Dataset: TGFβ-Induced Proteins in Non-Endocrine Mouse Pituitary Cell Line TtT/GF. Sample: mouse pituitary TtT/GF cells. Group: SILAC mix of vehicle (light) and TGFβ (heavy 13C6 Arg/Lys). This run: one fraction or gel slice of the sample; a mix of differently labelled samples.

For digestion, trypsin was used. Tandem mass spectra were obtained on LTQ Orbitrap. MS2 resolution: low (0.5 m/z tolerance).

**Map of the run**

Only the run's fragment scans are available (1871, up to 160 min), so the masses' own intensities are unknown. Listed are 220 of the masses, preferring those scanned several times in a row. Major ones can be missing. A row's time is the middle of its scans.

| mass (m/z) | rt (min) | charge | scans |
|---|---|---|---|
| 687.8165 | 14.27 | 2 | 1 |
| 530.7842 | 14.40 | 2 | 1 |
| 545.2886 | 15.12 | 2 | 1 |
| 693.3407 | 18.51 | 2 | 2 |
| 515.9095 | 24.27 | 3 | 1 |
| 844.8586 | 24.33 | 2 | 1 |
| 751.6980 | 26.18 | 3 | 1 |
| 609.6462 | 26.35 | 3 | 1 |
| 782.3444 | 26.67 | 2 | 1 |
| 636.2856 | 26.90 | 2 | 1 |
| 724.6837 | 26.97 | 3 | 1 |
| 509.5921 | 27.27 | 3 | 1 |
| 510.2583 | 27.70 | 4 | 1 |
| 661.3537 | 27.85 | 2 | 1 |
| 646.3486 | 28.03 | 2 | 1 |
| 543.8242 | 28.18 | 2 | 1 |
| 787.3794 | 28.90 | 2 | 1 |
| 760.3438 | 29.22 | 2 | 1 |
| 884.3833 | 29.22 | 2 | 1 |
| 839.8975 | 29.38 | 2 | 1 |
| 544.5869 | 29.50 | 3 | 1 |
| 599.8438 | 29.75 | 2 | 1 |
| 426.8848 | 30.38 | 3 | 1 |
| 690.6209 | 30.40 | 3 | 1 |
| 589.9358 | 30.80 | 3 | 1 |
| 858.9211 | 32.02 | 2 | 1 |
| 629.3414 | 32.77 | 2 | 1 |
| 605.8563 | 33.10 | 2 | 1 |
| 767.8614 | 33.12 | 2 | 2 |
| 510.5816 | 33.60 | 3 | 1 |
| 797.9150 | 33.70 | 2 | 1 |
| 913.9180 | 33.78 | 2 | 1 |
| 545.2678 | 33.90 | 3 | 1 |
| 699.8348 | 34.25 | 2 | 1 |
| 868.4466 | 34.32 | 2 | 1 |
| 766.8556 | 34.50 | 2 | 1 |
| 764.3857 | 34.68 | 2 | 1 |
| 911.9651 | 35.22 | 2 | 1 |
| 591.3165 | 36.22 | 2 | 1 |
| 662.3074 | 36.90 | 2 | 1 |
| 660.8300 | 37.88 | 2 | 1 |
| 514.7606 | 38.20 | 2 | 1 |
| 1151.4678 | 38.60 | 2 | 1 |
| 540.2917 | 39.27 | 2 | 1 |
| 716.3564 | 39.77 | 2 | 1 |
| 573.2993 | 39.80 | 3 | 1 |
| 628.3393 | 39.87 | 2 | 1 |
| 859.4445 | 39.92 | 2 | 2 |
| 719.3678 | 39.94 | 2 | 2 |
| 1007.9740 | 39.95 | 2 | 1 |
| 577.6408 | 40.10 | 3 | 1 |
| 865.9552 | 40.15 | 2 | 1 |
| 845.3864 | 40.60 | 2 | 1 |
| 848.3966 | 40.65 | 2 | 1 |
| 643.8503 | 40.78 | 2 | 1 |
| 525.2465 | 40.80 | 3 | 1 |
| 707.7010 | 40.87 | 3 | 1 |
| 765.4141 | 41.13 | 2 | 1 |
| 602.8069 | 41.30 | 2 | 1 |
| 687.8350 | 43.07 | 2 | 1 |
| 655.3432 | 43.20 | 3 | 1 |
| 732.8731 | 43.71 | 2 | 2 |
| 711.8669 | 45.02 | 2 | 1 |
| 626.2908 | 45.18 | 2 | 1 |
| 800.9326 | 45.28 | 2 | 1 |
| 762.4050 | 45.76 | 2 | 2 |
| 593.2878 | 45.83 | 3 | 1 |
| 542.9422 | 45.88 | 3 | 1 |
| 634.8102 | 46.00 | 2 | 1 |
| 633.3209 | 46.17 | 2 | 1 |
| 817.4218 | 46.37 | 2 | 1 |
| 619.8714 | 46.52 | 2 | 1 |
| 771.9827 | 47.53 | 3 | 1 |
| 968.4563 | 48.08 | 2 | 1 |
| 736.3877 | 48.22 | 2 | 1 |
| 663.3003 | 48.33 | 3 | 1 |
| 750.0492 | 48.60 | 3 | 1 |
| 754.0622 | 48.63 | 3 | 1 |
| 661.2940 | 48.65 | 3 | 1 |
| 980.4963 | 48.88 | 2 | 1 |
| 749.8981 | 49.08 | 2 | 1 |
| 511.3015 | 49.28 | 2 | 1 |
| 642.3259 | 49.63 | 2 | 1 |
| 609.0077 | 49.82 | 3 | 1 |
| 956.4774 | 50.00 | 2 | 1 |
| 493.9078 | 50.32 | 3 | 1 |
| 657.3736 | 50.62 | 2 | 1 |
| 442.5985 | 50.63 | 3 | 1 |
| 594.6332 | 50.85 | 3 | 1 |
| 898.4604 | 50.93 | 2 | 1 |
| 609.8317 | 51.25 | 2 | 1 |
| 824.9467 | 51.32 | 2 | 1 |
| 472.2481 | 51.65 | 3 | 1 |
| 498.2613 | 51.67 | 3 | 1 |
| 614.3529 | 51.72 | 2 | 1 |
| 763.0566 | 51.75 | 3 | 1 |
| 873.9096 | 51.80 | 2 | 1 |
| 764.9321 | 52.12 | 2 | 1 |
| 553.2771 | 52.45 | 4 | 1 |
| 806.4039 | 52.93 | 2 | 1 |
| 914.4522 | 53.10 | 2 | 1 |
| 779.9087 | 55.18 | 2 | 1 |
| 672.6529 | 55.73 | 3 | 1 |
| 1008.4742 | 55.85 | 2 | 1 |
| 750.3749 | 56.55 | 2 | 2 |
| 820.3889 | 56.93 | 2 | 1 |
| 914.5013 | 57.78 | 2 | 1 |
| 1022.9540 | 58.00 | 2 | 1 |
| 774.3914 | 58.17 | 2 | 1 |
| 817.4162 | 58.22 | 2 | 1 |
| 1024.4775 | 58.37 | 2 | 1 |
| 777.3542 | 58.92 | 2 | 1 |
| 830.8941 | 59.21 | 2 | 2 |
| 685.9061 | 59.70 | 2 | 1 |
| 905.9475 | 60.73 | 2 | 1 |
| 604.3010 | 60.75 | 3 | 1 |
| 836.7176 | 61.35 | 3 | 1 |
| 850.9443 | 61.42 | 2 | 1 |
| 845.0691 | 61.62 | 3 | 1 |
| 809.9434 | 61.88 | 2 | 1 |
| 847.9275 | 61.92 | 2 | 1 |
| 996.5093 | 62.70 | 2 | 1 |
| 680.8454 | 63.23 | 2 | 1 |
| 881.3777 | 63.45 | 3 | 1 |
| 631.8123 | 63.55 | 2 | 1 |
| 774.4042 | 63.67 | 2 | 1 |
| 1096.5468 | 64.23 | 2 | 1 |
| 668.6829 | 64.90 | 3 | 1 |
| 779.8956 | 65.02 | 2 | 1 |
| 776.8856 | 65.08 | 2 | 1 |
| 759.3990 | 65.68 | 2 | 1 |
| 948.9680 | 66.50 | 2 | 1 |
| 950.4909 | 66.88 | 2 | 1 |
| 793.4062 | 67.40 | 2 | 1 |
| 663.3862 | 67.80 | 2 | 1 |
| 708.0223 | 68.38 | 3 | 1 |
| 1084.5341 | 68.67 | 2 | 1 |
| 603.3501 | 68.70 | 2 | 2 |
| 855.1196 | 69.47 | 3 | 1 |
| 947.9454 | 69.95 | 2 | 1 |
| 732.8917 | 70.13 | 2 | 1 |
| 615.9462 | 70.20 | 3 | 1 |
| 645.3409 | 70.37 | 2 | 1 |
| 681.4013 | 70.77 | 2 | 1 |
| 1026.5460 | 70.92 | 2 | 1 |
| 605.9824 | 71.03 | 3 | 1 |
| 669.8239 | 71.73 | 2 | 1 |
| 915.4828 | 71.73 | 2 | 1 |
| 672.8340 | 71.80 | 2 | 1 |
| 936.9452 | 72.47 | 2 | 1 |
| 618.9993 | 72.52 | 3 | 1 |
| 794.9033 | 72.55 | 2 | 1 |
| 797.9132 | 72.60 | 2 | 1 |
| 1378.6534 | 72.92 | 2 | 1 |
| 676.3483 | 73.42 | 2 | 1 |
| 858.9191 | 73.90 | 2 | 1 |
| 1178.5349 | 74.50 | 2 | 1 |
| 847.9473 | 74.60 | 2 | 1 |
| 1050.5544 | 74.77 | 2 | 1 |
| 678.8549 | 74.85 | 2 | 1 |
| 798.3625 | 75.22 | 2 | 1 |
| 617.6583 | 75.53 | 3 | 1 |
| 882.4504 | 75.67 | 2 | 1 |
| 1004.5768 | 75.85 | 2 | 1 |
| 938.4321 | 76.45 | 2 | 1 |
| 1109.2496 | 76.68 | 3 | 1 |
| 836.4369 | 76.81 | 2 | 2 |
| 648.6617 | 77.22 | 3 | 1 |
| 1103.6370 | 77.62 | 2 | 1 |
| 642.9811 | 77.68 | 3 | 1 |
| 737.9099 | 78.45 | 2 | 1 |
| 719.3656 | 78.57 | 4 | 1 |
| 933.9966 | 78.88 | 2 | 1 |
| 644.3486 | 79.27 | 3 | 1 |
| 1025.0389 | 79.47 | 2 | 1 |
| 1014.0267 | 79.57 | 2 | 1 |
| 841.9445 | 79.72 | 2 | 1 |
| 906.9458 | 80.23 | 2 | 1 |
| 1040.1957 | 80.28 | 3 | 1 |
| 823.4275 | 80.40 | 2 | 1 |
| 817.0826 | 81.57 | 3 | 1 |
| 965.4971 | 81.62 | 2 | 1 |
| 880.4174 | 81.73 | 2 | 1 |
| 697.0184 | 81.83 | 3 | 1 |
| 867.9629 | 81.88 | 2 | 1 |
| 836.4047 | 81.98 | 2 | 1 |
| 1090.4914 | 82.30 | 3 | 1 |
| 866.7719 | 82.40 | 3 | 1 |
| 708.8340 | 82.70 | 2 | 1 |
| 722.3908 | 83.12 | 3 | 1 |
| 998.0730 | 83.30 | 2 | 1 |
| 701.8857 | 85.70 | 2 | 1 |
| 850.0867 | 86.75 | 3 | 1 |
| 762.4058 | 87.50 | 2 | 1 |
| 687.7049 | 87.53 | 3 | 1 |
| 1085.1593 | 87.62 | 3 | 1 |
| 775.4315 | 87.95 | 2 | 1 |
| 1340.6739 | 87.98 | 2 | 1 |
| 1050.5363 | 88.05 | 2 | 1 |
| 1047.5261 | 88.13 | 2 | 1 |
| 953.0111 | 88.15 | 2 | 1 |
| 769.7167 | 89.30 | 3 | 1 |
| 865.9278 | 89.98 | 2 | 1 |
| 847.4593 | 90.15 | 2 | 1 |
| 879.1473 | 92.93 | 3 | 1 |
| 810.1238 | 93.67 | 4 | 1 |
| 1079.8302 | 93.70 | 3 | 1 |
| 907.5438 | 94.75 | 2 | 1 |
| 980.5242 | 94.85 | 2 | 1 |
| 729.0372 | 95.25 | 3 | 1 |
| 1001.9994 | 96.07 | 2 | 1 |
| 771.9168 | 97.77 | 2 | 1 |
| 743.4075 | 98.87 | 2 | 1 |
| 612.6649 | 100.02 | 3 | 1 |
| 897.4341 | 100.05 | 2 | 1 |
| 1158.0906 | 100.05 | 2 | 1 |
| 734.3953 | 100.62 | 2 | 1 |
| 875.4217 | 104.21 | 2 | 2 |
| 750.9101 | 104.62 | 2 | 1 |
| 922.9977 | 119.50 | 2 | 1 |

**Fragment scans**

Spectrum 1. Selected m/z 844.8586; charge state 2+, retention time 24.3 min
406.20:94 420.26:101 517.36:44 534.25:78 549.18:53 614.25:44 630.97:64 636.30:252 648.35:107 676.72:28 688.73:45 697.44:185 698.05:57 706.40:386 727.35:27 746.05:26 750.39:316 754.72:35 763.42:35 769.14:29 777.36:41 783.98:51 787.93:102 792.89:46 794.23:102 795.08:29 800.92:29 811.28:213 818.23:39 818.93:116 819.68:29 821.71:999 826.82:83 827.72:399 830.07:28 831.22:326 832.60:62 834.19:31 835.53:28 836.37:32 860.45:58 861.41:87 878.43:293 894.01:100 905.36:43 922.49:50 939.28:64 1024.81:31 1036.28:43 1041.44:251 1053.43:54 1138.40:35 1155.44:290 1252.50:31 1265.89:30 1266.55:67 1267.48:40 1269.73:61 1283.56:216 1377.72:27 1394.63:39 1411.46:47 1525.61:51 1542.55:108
Assignment: NYQQNYQNSESGEK
Conf.: 99%
Close rivals: none in contention
Peak annotations:
406.20  b3
420.26  y4
517.36  b4-NH3
534.25  b4
549.18  y5
636.30  y6
648.35  b5
697.44  y12-H2O^2+
706.40  y12^2+
750.39  y7
787.93  y13^2+
794.23  b6-NH3
795.08  b6-NH3 isotope
811.28  b6
860.45  y8-H2O
861.41  y8-NH3
878.43  y8
922.49  b7-NH3
939.28  b7
1041.44  y9
1053.43  b8
1138.40  y10-NH3
1155.44  y10
1252.50  b10-NH3
1266.55  y11-NH3
1267.48  y11-NH3 isotope
1283.56  y11
1394.63  y12-NH3
1525.61  b13-NH3
1542.55  b13

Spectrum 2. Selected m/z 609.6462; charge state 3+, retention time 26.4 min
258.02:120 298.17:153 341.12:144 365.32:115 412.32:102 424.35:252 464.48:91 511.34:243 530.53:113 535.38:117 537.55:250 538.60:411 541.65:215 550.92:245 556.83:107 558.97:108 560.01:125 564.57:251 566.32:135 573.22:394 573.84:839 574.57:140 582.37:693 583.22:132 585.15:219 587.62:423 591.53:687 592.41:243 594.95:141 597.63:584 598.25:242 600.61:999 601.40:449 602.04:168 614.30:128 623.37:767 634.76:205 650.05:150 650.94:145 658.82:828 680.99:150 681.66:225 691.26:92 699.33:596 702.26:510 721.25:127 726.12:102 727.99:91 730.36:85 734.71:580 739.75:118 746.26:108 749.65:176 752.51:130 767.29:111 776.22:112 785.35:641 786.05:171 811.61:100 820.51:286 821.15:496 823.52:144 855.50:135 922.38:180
Assignment: GEATAER[+6.0201]PGEAAVASSPSK[+6.0201]
Conf.: 99%
Close rivals: none in contention
Peak annotations:
412.32  y9^2+ or b5-H2O
424.35  y4
511.34  y5
538.60  b11^2+
573.84  b12^2+
582.37  y6
583.22  y6 isotope
623.37  b13^2+
658.82  b14^2+
699.33  y14^2+
702.26  b15^2+
746.26  b16^2+
752.51  y8
821.15  y17^2+
823.52  y9

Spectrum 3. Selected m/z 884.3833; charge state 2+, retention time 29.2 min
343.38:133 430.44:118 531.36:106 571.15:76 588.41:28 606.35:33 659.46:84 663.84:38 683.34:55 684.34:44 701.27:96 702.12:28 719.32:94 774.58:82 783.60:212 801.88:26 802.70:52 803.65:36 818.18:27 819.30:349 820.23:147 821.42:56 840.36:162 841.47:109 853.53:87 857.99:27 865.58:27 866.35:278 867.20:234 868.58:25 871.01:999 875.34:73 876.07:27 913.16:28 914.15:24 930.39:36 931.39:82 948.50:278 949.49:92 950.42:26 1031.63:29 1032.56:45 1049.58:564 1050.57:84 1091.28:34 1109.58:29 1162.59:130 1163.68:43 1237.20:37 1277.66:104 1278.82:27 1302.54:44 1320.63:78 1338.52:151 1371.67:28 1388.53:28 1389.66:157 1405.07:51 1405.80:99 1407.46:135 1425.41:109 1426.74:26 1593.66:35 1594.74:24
Assignment: TTC[+57.0215]QDITEC[+57.0215]QTSPAR
Conf.: 99%
Close rivals: none in contention
Peak annotations:
343.38  y3
430.44  y4
531.36  y5
588.41  b5-H2O
606.35  b5
659.46  y6
701.27  b6-H2O
702.12  b6-H2O isotope
719.32  b6
774.58  y13-H2O^2+
783.60  y13^2+
819.30  y7
820.23  y7 isotope
930.39  y8-H2O
931.39  b8-H2O or y8-NH3
948.50  y8
1031.63  y9-H2O
1032.56  y9-NH3
1049.58  y9
1050.57  y9 isotope
1109.58  b9
1162.59  y10
1163.68  y10 isotope
1277.66  y11
1278.82  y11 isotope
1320.63  b11-H2O
1338.52  b11
1405.80  y12
1407.46  b12-H2O
1425.41  b12
1593.66  b14
1594.74  b14 isotope

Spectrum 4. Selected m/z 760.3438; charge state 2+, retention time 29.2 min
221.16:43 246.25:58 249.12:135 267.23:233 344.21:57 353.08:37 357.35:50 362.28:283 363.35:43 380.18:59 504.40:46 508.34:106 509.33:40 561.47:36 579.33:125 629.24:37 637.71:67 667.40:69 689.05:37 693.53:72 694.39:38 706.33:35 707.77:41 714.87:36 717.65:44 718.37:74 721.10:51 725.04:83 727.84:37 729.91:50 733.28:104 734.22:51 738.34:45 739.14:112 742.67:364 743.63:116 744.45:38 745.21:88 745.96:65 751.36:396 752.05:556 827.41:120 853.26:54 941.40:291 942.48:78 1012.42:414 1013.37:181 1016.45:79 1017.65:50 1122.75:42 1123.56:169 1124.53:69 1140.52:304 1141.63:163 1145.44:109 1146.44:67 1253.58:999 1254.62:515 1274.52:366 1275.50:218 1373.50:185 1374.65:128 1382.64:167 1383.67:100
Assignment: HELQANC[+57.0215]YEEVK
Conf.: 99%
Close rivals: none in contention
Peak annotations:
246.25  y2
249.12  b2-H2O
267.23  b2
357.35  y3-H2O
362.28  b3-H2O
363.35  b3-H2O isotope
380.18  b3
504.40  y4
508.34  b4
509.33  b4 isotope
579.33  b5
667.40  y5
751.36  precursor-H2O^2+
827.41  y6
853.26  b7
941.40  y7
942.48  y7 isotope
1012.42  y8
1013.37  y8 isotope
1016.45  b8
1123.56  y9-NH3
1124.53  y9-NH3 isotope
1140.52  y9
1141.63  y9 isotope
1145.44  b9
1146.44  b9 isotope
1253.58  y10
1254.62  y10 isotope
1274.52  b10
1275.50  b10 isotope
1373.50  b11
1374.65  b11 isotope
1382.64  y11
1383.67  y11 isotope

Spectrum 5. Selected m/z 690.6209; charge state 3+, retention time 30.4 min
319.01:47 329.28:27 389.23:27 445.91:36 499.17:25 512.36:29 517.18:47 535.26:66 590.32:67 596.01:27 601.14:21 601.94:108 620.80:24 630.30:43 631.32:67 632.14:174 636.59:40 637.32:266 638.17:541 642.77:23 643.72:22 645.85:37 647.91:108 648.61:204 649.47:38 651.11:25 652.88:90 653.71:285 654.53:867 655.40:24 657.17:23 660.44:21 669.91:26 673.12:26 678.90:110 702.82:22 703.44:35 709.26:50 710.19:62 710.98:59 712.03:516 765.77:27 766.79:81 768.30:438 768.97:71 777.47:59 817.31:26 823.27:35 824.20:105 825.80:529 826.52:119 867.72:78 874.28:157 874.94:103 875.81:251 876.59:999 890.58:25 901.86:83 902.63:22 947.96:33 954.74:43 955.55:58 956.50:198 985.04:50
Assignment: TGC[+57.0215]TDINEC[+57.0215]EIGAHNC[+57.0215]GR[+6.0201]
Conf.: 99%
Close rivals: none in contention
Peak annotations:
319.01  b3
512.36  y4
535.26  b5
590.32  y10^2+
630.30  b6-H2O
632.14  y5-NH3 or y16-H2O^3+
638.17  y16^3+ or b11-H2O^2+
654.53  y11^2+
712.03  y12^2+
768.30  y13^2+
777.47  y7
825.80  y14^2+
874.28  b8-NH3
876.59  y15^2+
890.58  y8
956.50  y16^2+
985.04  y17^2+

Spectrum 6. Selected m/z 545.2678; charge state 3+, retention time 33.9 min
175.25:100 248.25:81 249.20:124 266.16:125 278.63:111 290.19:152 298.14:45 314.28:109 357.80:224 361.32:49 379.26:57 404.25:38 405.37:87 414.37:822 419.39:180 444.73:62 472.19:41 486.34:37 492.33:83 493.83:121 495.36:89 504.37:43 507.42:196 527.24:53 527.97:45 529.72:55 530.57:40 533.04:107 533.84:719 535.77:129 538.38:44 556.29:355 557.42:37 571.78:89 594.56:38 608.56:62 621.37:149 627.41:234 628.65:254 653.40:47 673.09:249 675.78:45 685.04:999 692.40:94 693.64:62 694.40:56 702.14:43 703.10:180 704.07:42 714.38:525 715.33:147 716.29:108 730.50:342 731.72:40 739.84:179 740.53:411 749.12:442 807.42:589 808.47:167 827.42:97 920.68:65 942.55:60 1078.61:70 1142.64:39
Assignment: HQLLEADISAHEDR
Conf.: 99%
Close rivals: none in contention
Peak annotations:
175.25  y1
248.25  b2-H2O
249.20  b2-NH3
266.16  b2
278.63  y4^2+
290.19  y2
314.28  y5^2+
357.80  y6^2+
361.32  b3-H2O
379.26  b3
404.25  b7^2+
405.37  y7-H2O^2+
414.37  y7^2+
419.39  y11^3+ or y3
492.33  b4
495.36  b9-H2O^2+
504.37  b9^2+
507.42  y9^2+
556.29  y4
557.42  y4 isotope
571.78  y10^2+
608.56  b11^2+
621.37  b5
627.41  y5
628.65  y11^2+
673.09  b12^2+
685.04  y12^2+
692.40  b6
714.38  y6
715.33  y6 isotope
730.50  b13^2+
749.12  y13^2+
807.42  b7
808.47  b7 isotope
827.42  y7
942.55  y8
1078.61  b10
1142.64  y10

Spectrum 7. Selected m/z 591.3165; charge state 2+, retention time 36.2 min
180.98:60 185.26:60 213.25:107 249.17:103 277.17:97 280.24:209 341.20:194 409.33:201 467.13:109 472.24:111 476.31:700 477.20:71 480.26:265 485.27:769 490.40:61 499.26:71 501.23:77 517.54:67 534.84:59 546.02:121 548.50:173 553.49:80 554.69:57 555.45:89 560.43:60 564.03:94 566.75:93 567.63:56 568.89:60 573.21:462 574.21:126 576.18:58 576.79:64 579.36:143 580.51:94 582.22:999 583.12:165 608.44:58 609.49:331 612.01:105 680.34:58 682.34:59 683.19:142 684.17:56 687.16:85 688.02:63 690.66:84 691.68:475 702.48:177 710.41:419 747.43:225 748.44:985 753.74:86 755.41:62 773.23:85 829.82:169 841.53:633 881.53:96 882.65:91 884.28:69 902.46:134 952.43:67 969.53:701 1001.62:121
Assignment: IVQMTEAEVR[+6.0201]
Conf.: 99%
Close rivals: none in contention
Peak annotations:
180.98  y1
185.26  a2
213.25  b2
280.24  y2
341.20  b3
409.33  y3
472.24  b4
480.26  y4
485.27  y8^2+
534.84  y9^2+
555.45  b5-H2O
573.21  b5
574.21  b5 isotope
582.22  precursor-H2O^2+
609.49  y5
702.48  b6
710.41  y6
755.41  b7-H2O
773.23  b7
841.53  y7
902.46  b8
952.43  y8-NH3
969.53  y8
1001.62  b9

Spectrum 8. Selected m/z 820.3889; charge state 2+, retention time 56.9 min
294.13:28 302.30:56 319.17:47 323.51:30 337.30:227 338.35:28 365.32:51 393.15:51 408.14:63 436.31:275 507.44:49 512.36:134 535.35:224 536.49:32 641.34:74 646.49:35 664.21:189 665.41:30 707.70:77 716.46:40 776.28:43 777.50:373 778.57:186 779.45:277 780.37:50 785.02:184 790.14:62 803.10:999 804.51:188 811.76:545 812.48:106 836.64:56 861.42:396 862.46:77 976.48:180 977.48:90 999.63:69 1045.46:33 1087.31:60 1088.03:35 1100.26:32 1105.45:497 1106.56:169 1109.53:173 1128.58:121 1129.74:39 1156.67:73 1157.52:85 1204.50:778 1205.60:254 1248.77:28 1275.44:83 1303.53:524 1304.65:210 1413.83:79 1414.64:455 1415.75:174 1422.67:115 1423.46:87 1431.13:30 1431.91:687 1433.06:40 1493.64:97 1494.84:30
Assignment: AHQVVEDGYEFFAK
Conf.: 99%
Close rivals: none in contention
Peak annotations:
319.17  b3-H2O
337.30  b3
365.32  y3
436.31  b4
507.44  a5
512.36  y4
535.35  b5
536.49  b5 isotope
641.34  y5
646.49  b6-H2O
664.21  b6
716.46  y12^2+
779.45  b7
780.37  b7 isotope
785.02  y13^2+
804.51  y6
811.76  precursor-H2O^2+
836.64  b8
861.42  y7
862.46  y7 isotope
976.48  y8
977.48  y8 isotope
999.63  b9
1105.45  y9
1106.56  y9 isotope
1128.58  b10
1129.74  b10 isotope
1204.50  y10
1205.60  y10 isotope
1275.44  b11
1303.53  y11
1304.65  y11 isotope
1413.83  y12-H2O
1422.67  b12
1431.91  y12
1433.06  y12 isotope
1493.64  b13
1494.84  b13 isotope

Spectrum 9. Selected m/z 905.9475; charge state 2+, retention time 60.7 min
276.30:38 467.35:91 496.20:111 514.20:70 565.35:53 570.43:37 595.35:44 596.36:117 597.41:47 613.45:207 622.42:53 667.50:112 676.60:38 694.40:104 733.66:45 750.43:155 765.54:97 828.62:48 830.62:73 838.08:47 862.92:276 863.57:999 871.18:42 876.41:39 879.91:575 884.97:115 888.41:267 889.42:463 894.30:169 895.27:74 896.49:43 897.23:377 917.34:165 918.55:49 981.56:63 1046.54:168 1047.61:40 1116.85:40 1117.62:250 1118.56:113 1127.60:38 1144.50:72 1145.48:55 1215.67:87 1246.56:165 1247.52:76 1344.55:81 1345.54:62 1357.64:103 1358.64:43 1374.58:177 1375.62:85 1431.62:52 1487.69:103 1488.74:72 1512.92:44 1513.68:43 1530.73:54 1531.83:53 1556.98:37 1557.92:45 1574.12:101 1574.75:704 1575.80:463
Assignment: HVSIQEAESYAESVGAK[+6.0201]
Conf.: 99%
Close rivals: none in contention
Peak annotations:
467.35  y5
565.35  b5
596.36  y6
597.41  y6 isotope
667.50  y7
694.40  b6
765.54  b7
876.41  b8-H2O
894.30  b8
895.27  b8 isotope
897.23  precursor-H2O^2+
917.34  y9
981.56  b9
1046.54  y10
1047.61  y10 isotope
1117.62  y11
1118.56  y11 isotope
1127.60  b10-NH3
1144.50  b10
1145.48  b10 isotope
1215.67  b11
1246.56  y12
1247.52  y12 isotope
1344.55  b12
1345.54  b12 isotope
1357.64  y13-NH3
1358.64  y13-NH3 isotope
1374.58  y13
1375.62  y13 isotope
1431.62  b13
1487.69  y14
1488.74  y14 isotope
1530.73  b14
1531.83  b14 isotope
1574.75  y15
1575.80  y15 isotope

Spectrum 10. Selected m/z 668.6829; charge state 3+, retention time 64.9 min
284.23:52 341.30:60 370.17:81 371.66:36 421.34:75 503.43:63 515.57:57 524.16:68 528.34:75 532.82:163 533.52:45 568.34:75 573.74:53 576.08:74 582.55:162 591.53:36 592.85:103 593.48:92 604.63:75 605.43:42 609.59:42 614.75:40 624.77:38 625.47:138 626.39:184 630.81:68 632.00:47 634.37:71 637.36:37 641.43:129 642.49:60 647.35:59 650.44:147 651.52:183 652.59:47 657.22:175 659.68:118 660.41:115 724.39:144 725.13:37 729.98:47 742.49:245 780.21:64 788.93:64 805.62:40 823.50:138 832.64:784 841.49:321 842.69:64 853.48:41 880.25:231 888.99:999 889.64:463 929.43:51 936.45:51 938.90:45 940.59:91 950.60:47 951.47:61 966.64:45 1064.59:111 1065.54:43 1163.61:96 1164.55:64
Assignment: NLLSEHEQLVVTLEDHK
Conf.: 99%
Close rivals: none in contention
Peak annotations:
284.23  y2
341.30  b3
421.34  y7^2+
528.34  y4
532.82  b9^2+
582.55  b10^2+ or y10-H2O^2+
591.53  y10^2+
641.43  y5
642.49  y5 isotope
724.39  y6-H2O or y12^2+
742.49  y6
788.93  y13^2+
823.50  b7 or y7-H2O
832.64  y14^2+
841.49  y7
842.69  y7 isotope
880.25  y15-H2O^2+
888.99  y15^2+
940.59  y8
951.47  b8
1064.59  b9
1065.54  b9 isotope
1163.61  b10
1164.55  b10 isotope

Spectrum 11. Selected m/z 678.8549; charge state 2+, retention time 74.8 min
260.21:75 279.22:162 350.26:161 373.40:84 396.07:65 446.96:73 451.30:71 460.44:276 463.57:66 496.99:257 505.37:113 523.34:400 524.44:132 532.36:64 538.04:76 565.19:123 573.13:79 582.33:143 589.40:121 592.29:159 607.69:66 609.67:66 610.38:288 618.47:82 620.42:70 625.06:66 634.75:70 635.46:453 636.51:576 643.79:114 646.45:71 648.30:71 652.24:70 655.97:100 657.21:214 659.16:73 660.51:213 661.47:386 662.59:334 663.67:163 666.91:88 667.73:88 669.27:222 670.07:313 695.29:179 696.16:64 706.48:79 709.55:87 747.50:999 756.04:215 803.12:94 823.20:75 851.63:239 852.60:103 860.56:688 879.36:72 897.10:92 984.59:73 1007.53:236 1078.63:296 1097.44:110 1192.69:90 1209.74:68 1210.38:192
Assignment: YDAFLASESLIK
Conf.: 99%
Close rivals: none in contention
Peak annotations:
260.21  y2
279.22  b2
350.26  b3
373.40  y3
460.44  y4
582.33  a5
589.40  y5
592.29  b5-H2O
610.38  b5
670.07  precursor-H2O^2+
747.50  y7
860.56  y8
879.36  b8-H2O
984.59  b9
1007.53  y9
1078.63  y10
1097.44  b10
1192.69  b11-H2O

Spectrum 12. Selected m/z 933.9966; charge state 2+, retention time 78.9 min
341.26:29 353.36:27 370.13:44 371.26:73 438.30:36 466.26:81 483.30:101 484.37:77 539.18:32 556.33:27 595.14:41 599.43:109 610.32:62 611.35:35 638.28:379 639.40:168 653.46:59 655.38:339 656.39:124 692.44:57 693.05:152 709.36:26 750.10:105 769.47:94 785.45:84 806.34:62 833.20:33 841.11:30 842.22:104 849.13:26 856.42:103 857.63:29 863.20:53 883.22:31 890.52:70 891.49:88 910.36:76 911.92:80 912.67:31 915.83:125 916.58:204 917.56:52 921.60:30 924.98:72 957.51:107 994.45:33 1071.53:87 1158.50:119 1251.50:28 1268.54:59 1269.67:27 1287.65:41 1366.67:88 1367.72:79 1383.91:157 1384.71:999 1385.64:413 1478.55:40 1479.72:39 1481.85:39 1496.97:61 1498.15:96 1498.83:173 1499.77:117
Assignment: LAALNPESNTSGLDIFAK[+6.0201]
Conf.: 99%
Close rivals: none in contention
Peak annotations:
341.26  a4
353.36  y3-H2O
371.26  y3
466.26  b5-NH3 or y4-H2O
483.30  b5
599.43  y5
692.44  b7-NH3
693.05  y13^2+
709.36  b7
750.10  y14^2+
769.47  y7
842.22  y16^2+
856.42  y8
910.36  b9
924.98  precursor-H2O^2+
957.51  y9
994.45  b10-NH3
1071.53  y10
1158.50  y11
1251.50  b13-NH3
1268.54  b13
1287.65  y12
1366.67  b14-NH3 or y13-H2O
1383.91  b14
1384.71  y13
1385.64  y13 isotope
1481.85  y14-NH3
1498.83  y14
1499.77  y14 isotope

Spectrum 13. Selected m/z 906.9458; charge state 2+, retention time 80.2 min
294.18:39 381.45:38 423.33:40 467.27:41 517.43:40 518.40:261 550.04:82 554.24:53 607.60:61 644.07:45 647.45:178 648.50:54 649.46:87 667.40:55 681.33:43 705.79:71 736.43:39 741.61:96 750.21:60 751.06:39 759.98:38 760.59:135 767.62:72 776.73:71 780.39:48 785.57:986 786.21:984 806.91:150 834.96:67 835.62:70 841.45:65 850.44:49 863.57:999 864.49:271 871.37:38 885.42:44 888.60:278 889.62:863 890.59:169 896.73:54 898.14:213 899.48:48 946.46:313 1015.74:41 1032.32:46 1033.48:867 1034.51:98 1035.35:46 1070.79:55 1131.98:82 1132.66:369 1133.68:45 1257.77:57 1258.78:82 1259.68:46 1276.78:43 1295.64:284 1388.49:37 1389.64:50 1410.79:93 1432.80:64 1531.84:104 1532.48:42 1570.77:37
Assignment: ISMADYVSGELEHVTR[+6.0201]
Conf.: 99%
Close rivals: none in contention
Peak annotations:
381.45  y3
517.43  y9^2+
518.40  y4 or b5
647.45  y5
681.33  b6
741.61  y13^2+
760.59  y6
780.39  b7
806.91  y14^2+
889.62  y7
890.59  y7 isotope
898.14  precursor-H2O^2+
946.46  y8
1015.74  y9-H2O
1033.48  y9
1034.51  y9 isotope
1132.66  y10
1133.68  y10 isotope
1295.64  b12 or y11
1410.79  y12
1432.80  b13
1531.84  b14

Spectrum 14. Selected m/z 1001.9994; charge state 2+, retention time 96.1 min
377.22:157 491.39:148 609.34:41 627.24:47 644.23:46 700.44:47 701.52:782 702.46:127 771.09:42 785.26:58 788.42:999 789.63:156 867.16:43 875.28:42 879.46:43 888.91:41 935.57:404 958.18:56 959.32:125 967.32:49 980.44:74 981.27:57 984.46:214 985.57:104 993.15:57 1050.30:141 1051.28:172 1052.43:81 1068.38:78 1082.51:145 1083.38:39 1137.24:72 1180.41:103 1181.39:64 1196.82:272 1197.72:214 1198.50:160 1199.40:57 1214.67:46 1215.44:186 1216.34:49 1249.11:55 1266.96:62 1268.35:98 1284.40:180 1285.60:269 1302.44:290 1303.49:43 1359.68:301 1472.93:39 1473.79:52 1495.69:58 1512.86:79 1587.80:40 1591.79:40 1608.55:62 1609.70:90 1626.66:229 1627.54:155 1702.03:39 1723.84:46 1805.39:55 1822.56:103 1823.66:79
Assignment: ATENDIYNFFSPLNPVR[+6.0201]
Conf.: 99%
Close rivals: none in contention
Peak annotations:
377.22  y3
491.39  y4
627.24  b6-NH3
644.23  b6
701.52  y6
702.46  y6 isotope
788.42  y7
935.57  y8
993.15  precursor-H2O^2+
1050.30  b9-H2O
1051.28  b9-NH3
1052.43  b9-NH3 isotope
1068.38  b9
1082.51  y9
1083.38  y9 isotope
1196.82  y10
1197.72  y10 isotope
1215.44  b10
1216.34  b10 isotope
1284.40  b11-H2O
1285.60  b11-NH3
1302.44  b11
1303.49  b11 isotope
1359.68  y11
1472.93  y12
1495.69  b13-NH3
1512.86  b13
1587.80  y13
1608.55  b14-H2O
1609.70  b14-NH3
1626.66  b14
1627.54  b14 isotope
1723.84  b15

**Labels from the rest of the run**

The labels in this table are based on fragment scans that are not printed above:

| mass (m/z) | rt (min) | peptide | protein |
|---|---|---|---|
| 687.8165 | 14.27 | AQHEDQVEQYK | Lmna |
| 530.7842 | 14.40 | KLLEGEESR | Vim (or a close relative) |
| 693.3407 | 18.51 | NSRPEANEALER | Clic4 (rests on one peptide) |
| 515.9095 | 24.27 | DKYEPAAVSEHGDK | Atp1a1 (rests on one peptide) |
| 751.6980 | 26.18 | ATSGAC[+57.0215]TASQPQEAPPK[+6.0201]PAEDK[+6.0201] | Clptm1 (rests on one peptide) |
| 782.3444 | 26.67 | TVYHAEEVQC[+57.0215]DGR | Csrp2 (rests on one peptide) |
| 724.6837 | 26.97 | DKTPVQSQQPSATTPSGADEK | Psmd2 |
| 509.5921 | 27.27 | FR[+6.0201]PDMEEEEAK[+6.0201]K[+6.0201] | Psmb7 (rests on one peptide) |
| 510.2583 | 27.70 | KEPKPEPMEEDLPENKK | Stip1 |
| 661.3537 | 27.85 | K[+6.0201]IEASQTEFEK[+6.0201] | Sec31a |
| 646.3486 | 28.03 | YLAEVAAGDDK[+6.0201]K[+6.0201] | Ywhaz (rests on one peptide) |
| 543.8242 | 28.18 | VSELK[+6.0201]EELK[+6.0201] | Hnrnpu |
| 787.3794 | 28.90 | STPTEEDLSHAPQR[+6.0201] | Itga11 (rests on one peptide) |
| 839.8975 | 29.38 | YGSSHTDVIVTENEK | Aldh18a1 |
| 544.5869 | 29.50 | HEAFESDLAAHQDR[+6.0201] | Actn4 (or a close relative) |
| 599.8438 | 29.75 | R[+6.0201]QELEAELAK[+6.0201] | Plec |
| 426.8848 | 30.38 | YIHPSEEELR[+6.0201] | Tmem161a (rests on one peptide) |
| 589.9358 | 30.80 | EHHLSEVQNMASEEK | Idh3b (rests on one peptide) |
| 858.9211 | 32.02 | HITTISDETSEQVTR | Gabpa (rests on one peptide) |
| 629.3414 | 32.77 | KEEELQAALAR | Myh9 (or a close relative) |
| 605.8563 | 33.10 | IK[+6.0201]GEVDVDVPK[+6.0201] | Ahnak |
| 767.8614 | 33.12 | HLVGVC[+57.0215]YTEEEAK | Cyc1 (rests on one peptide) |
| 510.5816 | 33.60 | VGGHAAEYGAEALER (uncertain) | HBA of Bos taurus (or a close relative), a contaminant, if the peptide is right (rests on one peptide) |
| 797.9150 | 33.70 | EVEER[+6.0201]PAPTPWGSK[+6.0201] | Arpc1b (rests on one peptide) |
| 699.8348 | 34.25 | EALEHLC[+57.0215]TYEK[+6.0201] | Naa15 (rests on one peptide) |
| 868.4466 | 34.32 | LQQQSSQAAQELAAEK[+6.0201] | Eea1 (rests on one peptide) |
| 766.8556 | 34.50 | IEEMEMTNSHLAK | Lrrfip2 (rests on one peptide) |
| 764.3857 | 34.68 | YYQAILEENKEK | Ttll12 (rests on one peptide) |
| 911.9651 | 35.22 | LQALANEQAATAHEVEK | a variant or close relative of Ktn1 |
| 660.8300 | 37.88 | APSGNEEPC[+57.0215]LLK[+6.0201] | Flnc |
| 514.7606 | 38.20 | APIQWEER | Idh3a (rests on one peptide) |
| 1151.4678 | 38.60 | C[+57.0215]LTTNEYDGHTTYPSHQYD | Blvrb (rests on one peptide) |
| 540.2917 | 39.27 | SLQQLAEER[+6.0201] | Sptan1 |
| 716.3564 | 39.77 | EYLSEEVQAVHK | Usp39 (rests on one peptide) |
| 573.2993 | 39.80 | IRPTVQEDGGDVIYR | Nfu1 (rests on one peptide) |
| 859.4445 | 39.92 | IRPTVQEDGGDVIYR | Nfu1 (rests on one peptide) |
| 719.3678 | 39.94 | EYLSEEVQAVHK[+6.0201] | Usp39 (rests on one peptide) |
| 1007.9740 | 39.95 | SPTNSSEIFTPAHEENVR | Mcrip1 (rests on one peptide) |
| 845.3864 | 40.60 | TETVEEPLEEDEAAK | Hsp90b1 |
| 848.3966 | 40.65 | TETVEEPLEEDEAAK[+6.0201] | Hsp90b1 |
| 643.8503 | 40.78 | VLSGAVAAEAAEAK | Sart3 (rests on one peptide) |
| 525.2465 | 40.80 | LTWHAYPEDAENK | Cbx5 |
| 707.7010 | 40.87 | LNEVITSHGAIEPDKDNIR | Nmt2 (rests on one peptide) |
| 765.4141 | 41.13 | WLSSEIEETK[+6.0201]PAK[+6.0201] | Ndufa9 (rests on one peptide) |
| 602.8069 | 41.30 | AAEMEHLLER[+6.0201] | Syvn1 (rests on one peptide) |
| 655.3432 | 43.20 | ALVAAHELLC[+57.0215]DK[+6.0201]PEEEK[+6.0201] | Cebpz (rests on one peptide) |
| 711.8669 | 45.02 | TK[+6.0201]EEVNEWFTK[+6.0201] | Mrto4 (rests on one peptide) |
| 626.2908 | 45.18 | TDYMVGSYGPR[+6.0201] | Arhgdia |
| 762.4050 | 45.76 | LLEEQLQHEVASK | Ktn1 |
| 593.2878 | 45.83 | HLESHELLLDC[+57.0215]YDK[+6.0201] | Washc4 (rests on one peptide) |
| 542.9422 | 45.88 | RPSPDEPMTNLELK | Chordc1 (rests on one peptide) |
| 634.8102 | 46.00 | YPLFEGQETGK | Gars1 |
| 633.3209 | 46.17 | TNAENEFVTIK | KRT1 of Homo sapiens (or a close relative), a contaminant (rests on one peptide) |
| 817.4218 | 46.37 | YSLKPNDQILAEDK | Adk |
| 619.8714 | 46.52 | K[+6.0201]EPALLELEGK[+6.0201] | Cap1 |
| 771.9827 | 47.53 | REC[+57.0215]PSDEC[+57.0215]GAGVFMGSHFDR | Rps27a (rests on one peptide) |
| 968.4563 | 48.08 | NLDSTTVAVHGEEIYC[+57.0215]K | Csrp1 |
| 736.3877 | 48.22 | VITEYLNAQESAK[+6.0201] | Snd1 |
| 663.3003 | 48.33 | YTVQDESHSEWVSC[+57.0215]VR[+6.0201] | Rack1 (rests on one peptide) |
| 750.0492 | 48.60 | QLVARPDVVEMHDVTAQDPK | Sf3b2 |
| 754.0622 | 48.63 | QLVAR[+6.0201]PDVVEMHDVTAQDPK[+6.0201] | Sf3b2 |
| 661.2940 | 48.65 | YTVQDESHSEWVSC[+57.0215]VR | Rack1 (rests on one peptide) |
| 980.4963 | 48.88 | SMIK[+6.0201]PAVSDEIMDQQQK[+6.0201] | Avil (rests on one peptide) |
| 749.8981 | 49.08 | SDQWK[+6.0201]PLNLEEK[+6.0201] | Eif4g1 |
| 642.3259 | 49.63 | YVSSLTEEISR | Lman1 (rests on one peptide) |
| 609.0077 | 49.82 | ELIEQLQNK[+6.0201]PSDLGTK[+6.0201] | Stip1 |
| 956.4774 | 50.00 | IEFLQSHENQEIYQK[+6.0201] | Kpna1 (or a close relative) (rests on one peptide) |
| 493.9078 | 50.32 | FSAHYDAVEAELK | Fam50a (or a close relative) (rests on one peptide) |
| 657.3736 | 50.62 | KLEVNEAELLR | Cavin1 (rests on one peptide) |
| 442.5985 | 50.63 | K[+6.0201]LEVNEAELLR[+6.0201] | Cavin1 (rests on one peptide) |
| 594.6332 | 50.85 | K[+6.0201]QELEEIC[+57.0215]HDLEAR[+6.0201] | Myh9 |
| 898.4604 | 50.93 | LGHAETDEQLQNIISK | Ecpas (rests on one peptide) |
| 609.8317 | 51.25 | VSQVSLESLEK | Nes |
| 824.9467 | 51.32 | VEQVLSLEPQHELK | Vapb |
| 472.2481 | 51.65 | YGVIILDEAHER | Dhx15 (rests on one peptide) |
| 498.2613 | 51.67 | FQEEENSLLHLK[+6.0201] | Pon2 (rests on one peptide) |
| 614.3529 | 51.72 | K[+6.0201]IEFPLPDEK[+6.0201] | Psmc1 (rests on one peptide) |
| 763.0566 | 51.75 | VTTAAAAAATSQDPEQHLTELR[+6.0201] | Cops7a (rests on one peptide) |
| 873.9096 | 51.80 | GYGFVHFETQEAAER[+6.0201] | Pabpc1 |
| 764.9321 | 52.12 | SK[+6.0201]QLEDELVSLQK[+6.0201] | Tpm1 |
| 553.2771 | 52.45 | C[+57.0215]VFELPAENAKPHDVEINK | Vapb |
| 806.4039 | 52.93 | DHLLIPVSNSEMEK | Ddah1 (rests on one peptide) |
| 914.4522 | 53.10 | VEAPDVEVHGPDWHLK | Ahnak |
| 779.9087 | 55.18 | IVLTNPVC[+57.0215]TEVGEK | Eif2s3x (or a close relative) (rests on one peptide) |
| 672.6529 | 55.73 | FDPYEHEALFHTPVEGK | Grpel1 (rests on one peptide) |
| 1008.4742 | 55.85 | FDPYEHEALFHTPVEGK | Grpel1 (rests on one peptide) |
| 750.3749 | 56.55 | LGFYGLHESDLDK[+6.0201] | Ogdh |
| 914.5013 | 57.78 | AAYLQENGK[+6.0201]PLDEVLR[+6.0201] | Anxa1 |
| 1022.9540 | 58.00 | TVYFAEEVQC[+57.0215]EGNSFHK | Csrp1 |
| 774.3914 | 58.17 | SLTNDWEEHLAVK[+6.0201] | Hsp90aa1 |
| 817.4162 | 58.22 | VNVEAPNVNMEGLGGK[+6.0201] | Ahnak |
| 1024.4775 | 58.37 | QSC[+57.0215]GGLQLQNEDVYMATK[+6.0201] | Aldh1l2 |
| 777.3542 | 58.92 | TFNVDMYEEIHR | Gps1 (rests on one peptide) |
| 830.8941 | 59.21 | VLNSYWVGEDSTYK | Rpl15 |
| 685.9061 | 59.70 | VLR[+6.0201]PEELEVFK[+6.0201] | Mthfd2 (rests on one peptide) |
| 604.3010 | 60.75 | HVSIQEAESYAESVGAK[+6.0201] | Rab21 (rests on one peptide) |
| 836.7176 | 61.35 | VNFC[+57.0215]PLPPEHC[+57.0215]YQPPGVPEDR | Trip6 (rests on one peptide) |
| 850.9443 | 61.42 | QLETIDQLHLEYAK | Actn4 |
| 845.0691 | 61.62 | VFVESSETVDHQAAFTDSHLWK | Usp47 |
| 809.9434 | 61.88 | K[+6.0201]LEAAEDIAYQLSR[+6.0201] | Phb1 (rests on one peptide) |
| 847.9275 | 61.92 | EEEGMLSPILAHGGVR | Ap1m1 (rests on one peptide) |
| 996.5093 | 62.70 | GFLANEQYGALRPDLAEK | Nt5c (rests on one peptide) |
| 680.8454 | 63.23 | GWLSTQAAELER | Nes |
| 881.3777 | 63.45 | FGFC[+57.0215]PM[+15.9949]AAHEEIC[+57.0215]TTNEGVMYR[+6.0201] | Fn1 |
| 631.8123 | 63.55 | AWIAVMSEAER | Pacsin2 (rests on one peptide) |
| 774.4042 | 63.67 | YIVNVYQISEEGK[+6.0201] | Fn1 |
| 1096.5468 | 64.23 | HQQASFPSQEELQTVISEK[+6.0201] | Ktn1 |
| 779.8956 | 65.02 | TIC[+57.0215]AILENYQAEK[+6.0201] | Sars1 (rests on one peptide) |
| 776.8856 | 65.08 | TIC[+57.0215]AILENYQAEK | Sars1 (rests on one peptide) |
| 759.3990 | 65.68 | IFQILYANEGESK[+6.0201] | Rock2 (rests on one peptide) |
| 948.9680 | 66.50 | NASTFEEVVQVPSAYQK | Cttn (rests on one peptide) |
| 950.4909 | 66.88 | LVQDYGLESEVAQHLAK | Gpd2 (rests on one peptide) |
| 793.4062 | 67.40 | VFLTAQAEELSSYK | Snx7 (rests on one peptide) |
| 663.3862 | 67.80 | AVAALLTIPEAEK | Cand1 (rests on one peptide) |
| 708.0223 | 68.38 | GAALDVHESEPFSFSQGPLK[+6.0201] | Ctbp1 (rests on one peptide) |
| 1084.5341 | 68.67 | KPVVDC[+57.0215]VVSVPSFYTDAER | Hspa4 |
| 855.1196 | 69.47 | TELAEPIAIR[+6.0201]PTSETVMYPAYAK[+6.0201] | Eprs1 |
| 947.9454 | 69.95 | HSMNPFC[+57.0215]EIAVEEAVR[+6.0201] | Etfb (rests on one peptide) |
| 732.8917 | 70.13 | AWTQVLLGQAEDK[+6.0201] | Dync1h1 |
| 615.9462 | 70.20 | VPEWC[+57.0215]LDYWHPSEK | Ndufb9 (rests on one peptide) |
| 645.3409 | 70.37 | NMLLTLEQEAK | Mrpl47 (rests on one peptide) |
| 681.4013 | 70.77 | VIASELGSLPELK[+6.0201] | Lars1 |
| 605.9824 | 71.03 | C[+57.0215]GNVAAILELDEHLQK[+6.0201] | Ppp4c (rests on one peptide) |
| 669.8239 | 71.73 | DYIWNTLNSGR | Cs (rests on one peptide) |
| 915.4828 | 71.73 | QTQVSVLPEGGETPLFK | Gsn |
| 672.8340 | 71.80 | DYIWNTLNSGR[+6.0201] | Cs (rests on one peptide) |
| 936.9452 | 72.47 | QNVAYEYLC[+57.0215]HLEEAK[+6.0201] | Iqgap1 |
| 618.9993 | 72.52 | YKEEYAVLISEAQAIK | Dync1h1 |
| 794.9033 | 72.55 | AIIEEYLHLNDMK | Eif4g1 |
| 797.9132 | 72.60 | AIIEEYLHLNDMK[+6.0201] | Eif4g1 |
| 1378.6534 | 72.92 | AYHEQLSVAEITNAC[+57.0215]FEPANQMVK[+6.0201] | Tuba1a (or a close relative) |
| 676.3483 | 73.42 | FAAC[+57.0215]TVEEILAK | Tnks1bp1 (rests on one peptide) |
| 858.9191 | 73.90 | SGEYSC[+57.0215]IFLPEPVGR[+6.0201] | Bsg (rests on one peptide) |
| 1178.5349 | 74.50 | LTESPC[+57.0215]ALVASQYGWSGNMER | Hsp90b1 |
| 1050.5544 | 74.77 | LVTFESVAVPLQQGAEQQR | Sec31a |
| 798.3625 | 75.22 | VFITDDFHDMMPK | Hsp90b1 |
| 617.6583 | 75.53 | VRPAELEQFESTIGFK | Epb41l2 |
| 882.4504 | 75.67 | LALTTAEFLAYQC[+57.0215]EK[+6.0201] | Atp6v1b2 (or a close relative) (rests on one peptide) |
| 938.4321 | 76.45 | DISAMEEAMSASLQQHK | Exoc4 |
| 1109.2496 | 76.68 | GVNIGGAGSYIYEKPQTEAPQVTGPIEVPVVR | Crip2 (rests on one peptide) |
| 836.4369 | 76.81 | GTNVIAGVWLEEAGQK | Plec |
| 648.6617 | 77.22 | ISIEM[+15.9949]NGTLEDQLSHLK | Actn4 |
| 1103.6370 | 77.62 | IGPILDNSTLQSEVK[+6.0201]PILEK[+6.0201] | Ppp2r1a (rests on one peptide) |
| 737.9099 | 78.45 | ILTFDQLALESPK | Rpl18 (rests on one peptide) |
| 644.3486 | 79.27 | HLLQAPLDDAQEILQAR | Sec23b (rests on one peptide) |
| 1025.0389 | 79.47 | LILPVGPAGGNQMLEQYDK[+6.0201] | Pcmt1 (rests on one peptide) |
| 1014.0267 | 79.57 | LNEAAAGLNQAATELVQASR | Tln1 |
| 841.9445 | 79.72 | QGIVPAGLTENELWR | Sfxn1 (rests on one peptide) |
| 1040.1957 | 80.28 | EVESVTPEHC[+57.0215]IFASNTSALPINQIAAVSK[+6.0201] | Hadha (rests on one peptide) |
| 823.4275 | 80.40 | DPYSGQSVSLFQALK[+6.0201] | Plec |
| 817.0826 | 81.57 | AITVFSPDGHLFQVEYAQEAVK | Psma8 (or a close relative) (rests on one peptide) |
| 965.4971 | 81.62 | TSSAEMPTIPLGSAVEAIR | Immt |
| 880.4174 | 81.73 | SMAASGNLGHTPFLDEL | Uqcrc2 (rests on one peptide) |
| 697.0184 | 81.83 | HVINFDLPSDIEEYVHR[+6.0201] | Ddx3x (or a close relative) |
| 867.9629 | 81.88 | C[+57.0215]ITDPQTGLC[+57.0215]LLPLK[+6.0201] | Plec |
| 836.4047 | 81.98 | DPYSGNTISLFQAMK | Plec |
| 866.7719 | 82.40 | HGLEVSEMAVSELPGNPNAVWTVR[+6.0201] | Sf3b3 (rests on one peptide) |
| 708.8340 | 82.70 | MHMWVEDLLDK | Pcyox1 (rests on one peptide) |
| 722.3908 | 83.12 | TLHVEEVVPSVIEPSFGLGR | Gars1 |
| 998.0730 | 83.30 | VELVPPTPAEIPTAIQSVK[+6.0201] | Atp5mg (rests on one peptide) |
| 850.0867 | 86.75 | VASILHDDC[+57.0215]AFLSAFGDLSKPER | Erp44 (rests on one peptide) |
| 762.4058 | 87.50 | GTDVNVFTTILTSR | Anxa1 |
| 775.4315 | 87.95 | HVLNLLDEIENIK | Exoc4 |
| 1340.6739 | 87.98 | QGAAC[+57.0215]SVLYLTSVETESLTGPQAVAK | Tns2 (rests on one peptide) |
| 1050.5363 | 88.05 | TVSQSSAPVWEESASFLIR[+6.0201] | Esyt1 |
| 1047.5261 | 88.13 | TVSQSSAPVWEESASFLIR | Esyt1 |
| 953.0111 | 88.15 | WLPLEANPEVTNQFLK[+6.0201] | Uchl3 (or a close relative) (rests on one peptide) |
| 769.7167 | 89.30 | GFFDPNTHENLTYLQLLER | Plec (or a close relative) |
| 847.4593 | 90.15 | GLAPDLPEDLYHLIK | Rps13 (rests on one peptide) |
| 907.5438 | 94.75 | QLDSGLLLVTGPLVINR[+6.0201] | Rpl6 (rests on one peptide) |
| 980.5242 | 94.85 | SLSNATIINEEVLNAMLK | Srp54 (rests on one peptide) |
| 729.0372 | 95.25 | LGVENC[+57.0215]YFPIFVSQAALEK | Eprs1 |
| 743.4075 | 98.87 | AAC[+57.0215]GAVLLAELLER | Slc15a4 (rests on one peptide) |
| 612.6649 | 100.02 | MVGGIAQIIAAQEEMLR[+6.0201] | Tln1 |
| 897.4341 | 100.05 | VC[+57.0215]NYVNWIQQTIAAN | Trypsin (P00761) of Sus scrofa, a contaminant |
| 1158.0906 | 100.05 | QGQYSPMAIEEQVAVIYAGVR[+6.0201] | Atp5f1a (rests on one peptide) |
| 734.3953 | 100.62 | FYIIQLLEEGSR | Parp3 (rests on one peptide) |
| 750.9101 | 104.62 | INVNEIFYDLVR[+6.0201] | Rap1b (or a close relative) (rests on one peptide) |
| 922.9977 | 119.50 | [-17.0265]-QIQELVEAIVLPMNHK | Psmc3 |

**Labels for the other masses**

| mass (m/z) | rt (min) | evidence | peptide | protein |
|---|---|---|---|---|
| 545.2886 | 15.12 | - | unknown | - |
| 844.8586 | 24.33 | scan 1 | NYQQNYQNSESGEK | Ybx1 |
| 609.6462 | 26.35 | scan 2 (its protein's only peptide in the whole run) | GEATAER[+6.0201]PGEAAVASSPSK[+6.0201] | Marcks (rests on one peptide) |
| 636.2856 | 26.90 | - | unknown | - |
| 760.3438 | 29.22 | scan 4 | HELQANC[+57.0215]YEEVK | Cfl1 |
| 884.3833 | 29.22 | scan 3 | TTC[+57.0215]QDITEC[+57.0215]QTSPAR | Fbln2 |
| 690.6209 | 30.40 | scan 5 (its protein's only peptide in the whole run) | TGC[+57.0215]TDINEC[+57.0215]EIGAHNC[+57.0215]GR[+6.0201] | Fbn1 (rests on one peptide) |
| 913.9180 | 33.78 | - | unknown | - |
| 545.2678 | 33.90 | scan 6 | HQLLEADISAHEDR | Sptan1 |
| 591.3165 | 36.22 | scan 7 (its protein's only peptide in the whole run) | IVQMTEAEVR[+6.0201] | Ppp1cb (rests on one peptide) |
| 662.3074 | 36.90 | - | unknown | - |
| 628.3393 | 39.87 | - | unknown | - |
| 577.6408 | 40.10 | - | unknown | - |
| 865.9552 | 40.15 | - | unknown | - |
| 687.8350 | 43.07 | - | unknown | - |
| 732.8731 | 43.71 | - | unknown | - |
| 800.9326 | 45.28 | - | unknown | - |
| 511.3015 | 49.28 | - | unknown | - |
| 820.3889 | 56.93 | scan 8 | AHQVVEDGYEFFAK | Ppp1ca (or a close relative) |
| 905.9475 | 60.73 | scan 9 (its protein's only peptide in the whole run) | HVSIQEAESYAESVGAK[+6.0201] | Rab21 (rests on one peptide) |
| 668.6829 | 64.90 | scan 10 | NLLSEHEQLVVTLEDHK | Golim4 |
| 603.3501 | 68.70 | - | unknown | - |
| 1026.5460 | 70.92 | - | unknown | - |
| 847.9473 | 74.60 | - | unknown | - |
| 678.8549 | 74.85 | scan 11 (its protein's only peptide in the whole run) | YDAFLASESLIK | Rpl10a (rests on one peptide) |
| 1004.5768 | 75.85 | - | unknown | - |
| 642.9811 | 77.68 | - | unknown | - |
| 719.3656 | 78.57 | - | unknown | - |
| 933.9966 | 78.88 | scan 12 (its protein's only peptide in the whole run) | LAALNPESNTSGLDIFAK[+6.0201] | Clic1 (rests on one peptide) |
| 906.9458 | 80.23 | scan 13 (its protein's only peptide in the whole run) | ISMADYVSGELEHVTR[+6.0201] | Pfkl (rests on one peptide) |
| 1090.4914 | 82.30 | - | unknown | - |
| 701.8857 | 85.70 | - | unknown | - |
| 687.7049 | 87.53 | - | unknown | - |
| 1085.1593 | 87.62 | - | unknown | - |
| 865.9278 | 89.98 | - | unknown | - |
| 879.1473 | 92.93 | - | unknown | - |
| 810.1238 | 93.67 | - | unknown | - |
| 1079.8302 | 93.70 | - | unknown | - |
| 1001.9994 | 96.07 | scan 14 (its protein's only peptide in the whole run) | ATENDIYNFFSPLNPVR[+6.0201] | Hnrnph1 (or a close relative) (rests on one peptide) |
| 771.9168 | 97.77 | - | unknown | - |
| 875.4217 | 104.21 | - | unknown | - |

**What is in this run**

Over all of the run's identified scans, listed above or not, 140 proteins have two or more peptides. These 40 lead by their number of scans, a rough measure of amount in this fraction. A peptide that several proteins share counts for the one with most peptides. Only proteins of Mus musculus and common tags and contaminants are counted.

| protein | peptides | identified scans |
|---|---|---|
| Actin, cytoplasmic 2 (Actg1, P63260) (or a close relative) | 5 | 160 |
| Vimentin (Vim, P20152) | 9 | 57 |
| Alpha-enolase (Eno1, P17182) | 3 | 40 |
| Plectin (Plec, Q9QXS1) | 13 | 26 |
| Talin-1 (Tln1, P26039) | 9 | 16 |
| Fibronectin (Fn1, P11276) | 9 | 16 |
| Filamin-A (Flna, Q8BTM8) | 8 | 16 |
| Myosin-9 (Myh9, Q8VDD5) | 7 | 14 |
| Filamin-B (Flnb, Q80X90) | 7 | 12 |
| Endoplasmin (Hsp90b1, P08113) | 5 | 11 |
| Cofilin-1 (Cfl1, P18760) | 3 | 11 |
| Heat shock protein HSP 90-beta (Hsp90ab1, P11499) | 6 | 10 |
| Bifunctional glutamate/proline--tRNA ligase (Eprs1, Q8CGC7) | 6 | 10 |
| Alpha-actinin-4 (Actn4, P57780) | 6 | 10 |
| Serpin H1 (Serpinh1, P19324) | 5 | 10 |
| Cytoplasmic dynein 1 heavy chain 1 (Dync1h1, Q9JHU4) | 6 | 9 |
| Spectrin alpha chain, non-erythrocytic 1 (Sptan1, P16546) | 6 | 7 |
| Heat shock cognate 71 kDa protein (Hspa8, P63017) | 5 | 7 |
| Eukaryotic initiation factor 4A-I (Eif4a1, P60843) | 4 | 7 |
| Kinectin (Ktn1, Q61595) | 4 | 7 |
| Nestin (Nes, Q6P5H2) | 4 | 7 |
| Annexin A8 (Anxa8, O35640) | 4 | 7 |
| AHNAK nucleoprotein (Ahnak, E9Q616) | 4 | 7 |
| Endoplasmic reticulum chaperone BiP (Hspa5, P20029) | 5 | 6 |
| Band 4.1-like protein 2 (Epb41l2, O70318) | 4 | 6 |
| Alpha-actinin-1 (Actn1, Q7TPR4) | 4 | 6 |
| Actin, aortic smooth muscle (Acta2, P62737) (or a close relative) | 4 | 6 |
| Leucine-rich PPR motif-containing protein, mitochondrial (Lrpprc, Q6PB66) | 4 | 6 |
| 2-oxoglutarate dehydrogenase complex component E1 (Ogdh, Q60597) | 3 | 6 |
| Annexin A2 (Anxa2, P07356) | 3 | 6 |
| Large ribosomal subunit protein P2 (Rplp2, P99027) | 2 | 6 |
| Bifunctional purine biosynthesis protein ATIC (Atic, Q9CWJ9) | 2 | 6 |
| 60 kDa heat shock protein, mitochondrial (Hspd1, P63038) | 4 | 5 |
| Prelamin-A/C (Lmna, P48678) | 3 | 5 |
| Elongation factor 1-alpha 1 (Eef1a1, P10126) | 3 | 5 |
| Stress-70 protein, mitochondrial (Hspa9, P38647) | 3 | 5 |
| Fructose-bisphosphate aldolase A (Aldoa, P05064) | 3 | 5 |
| Transketolase (Tkt, P40142) | 3 | 5 |
| 26S proteasome non-ATPase regulatory subunit 2 (Psmd2, Q8VDM4) | 3 | 5 |
| Splicing factor 3B subunit 2 (Sf3b2, Q3UJB0) | 3 | 5 |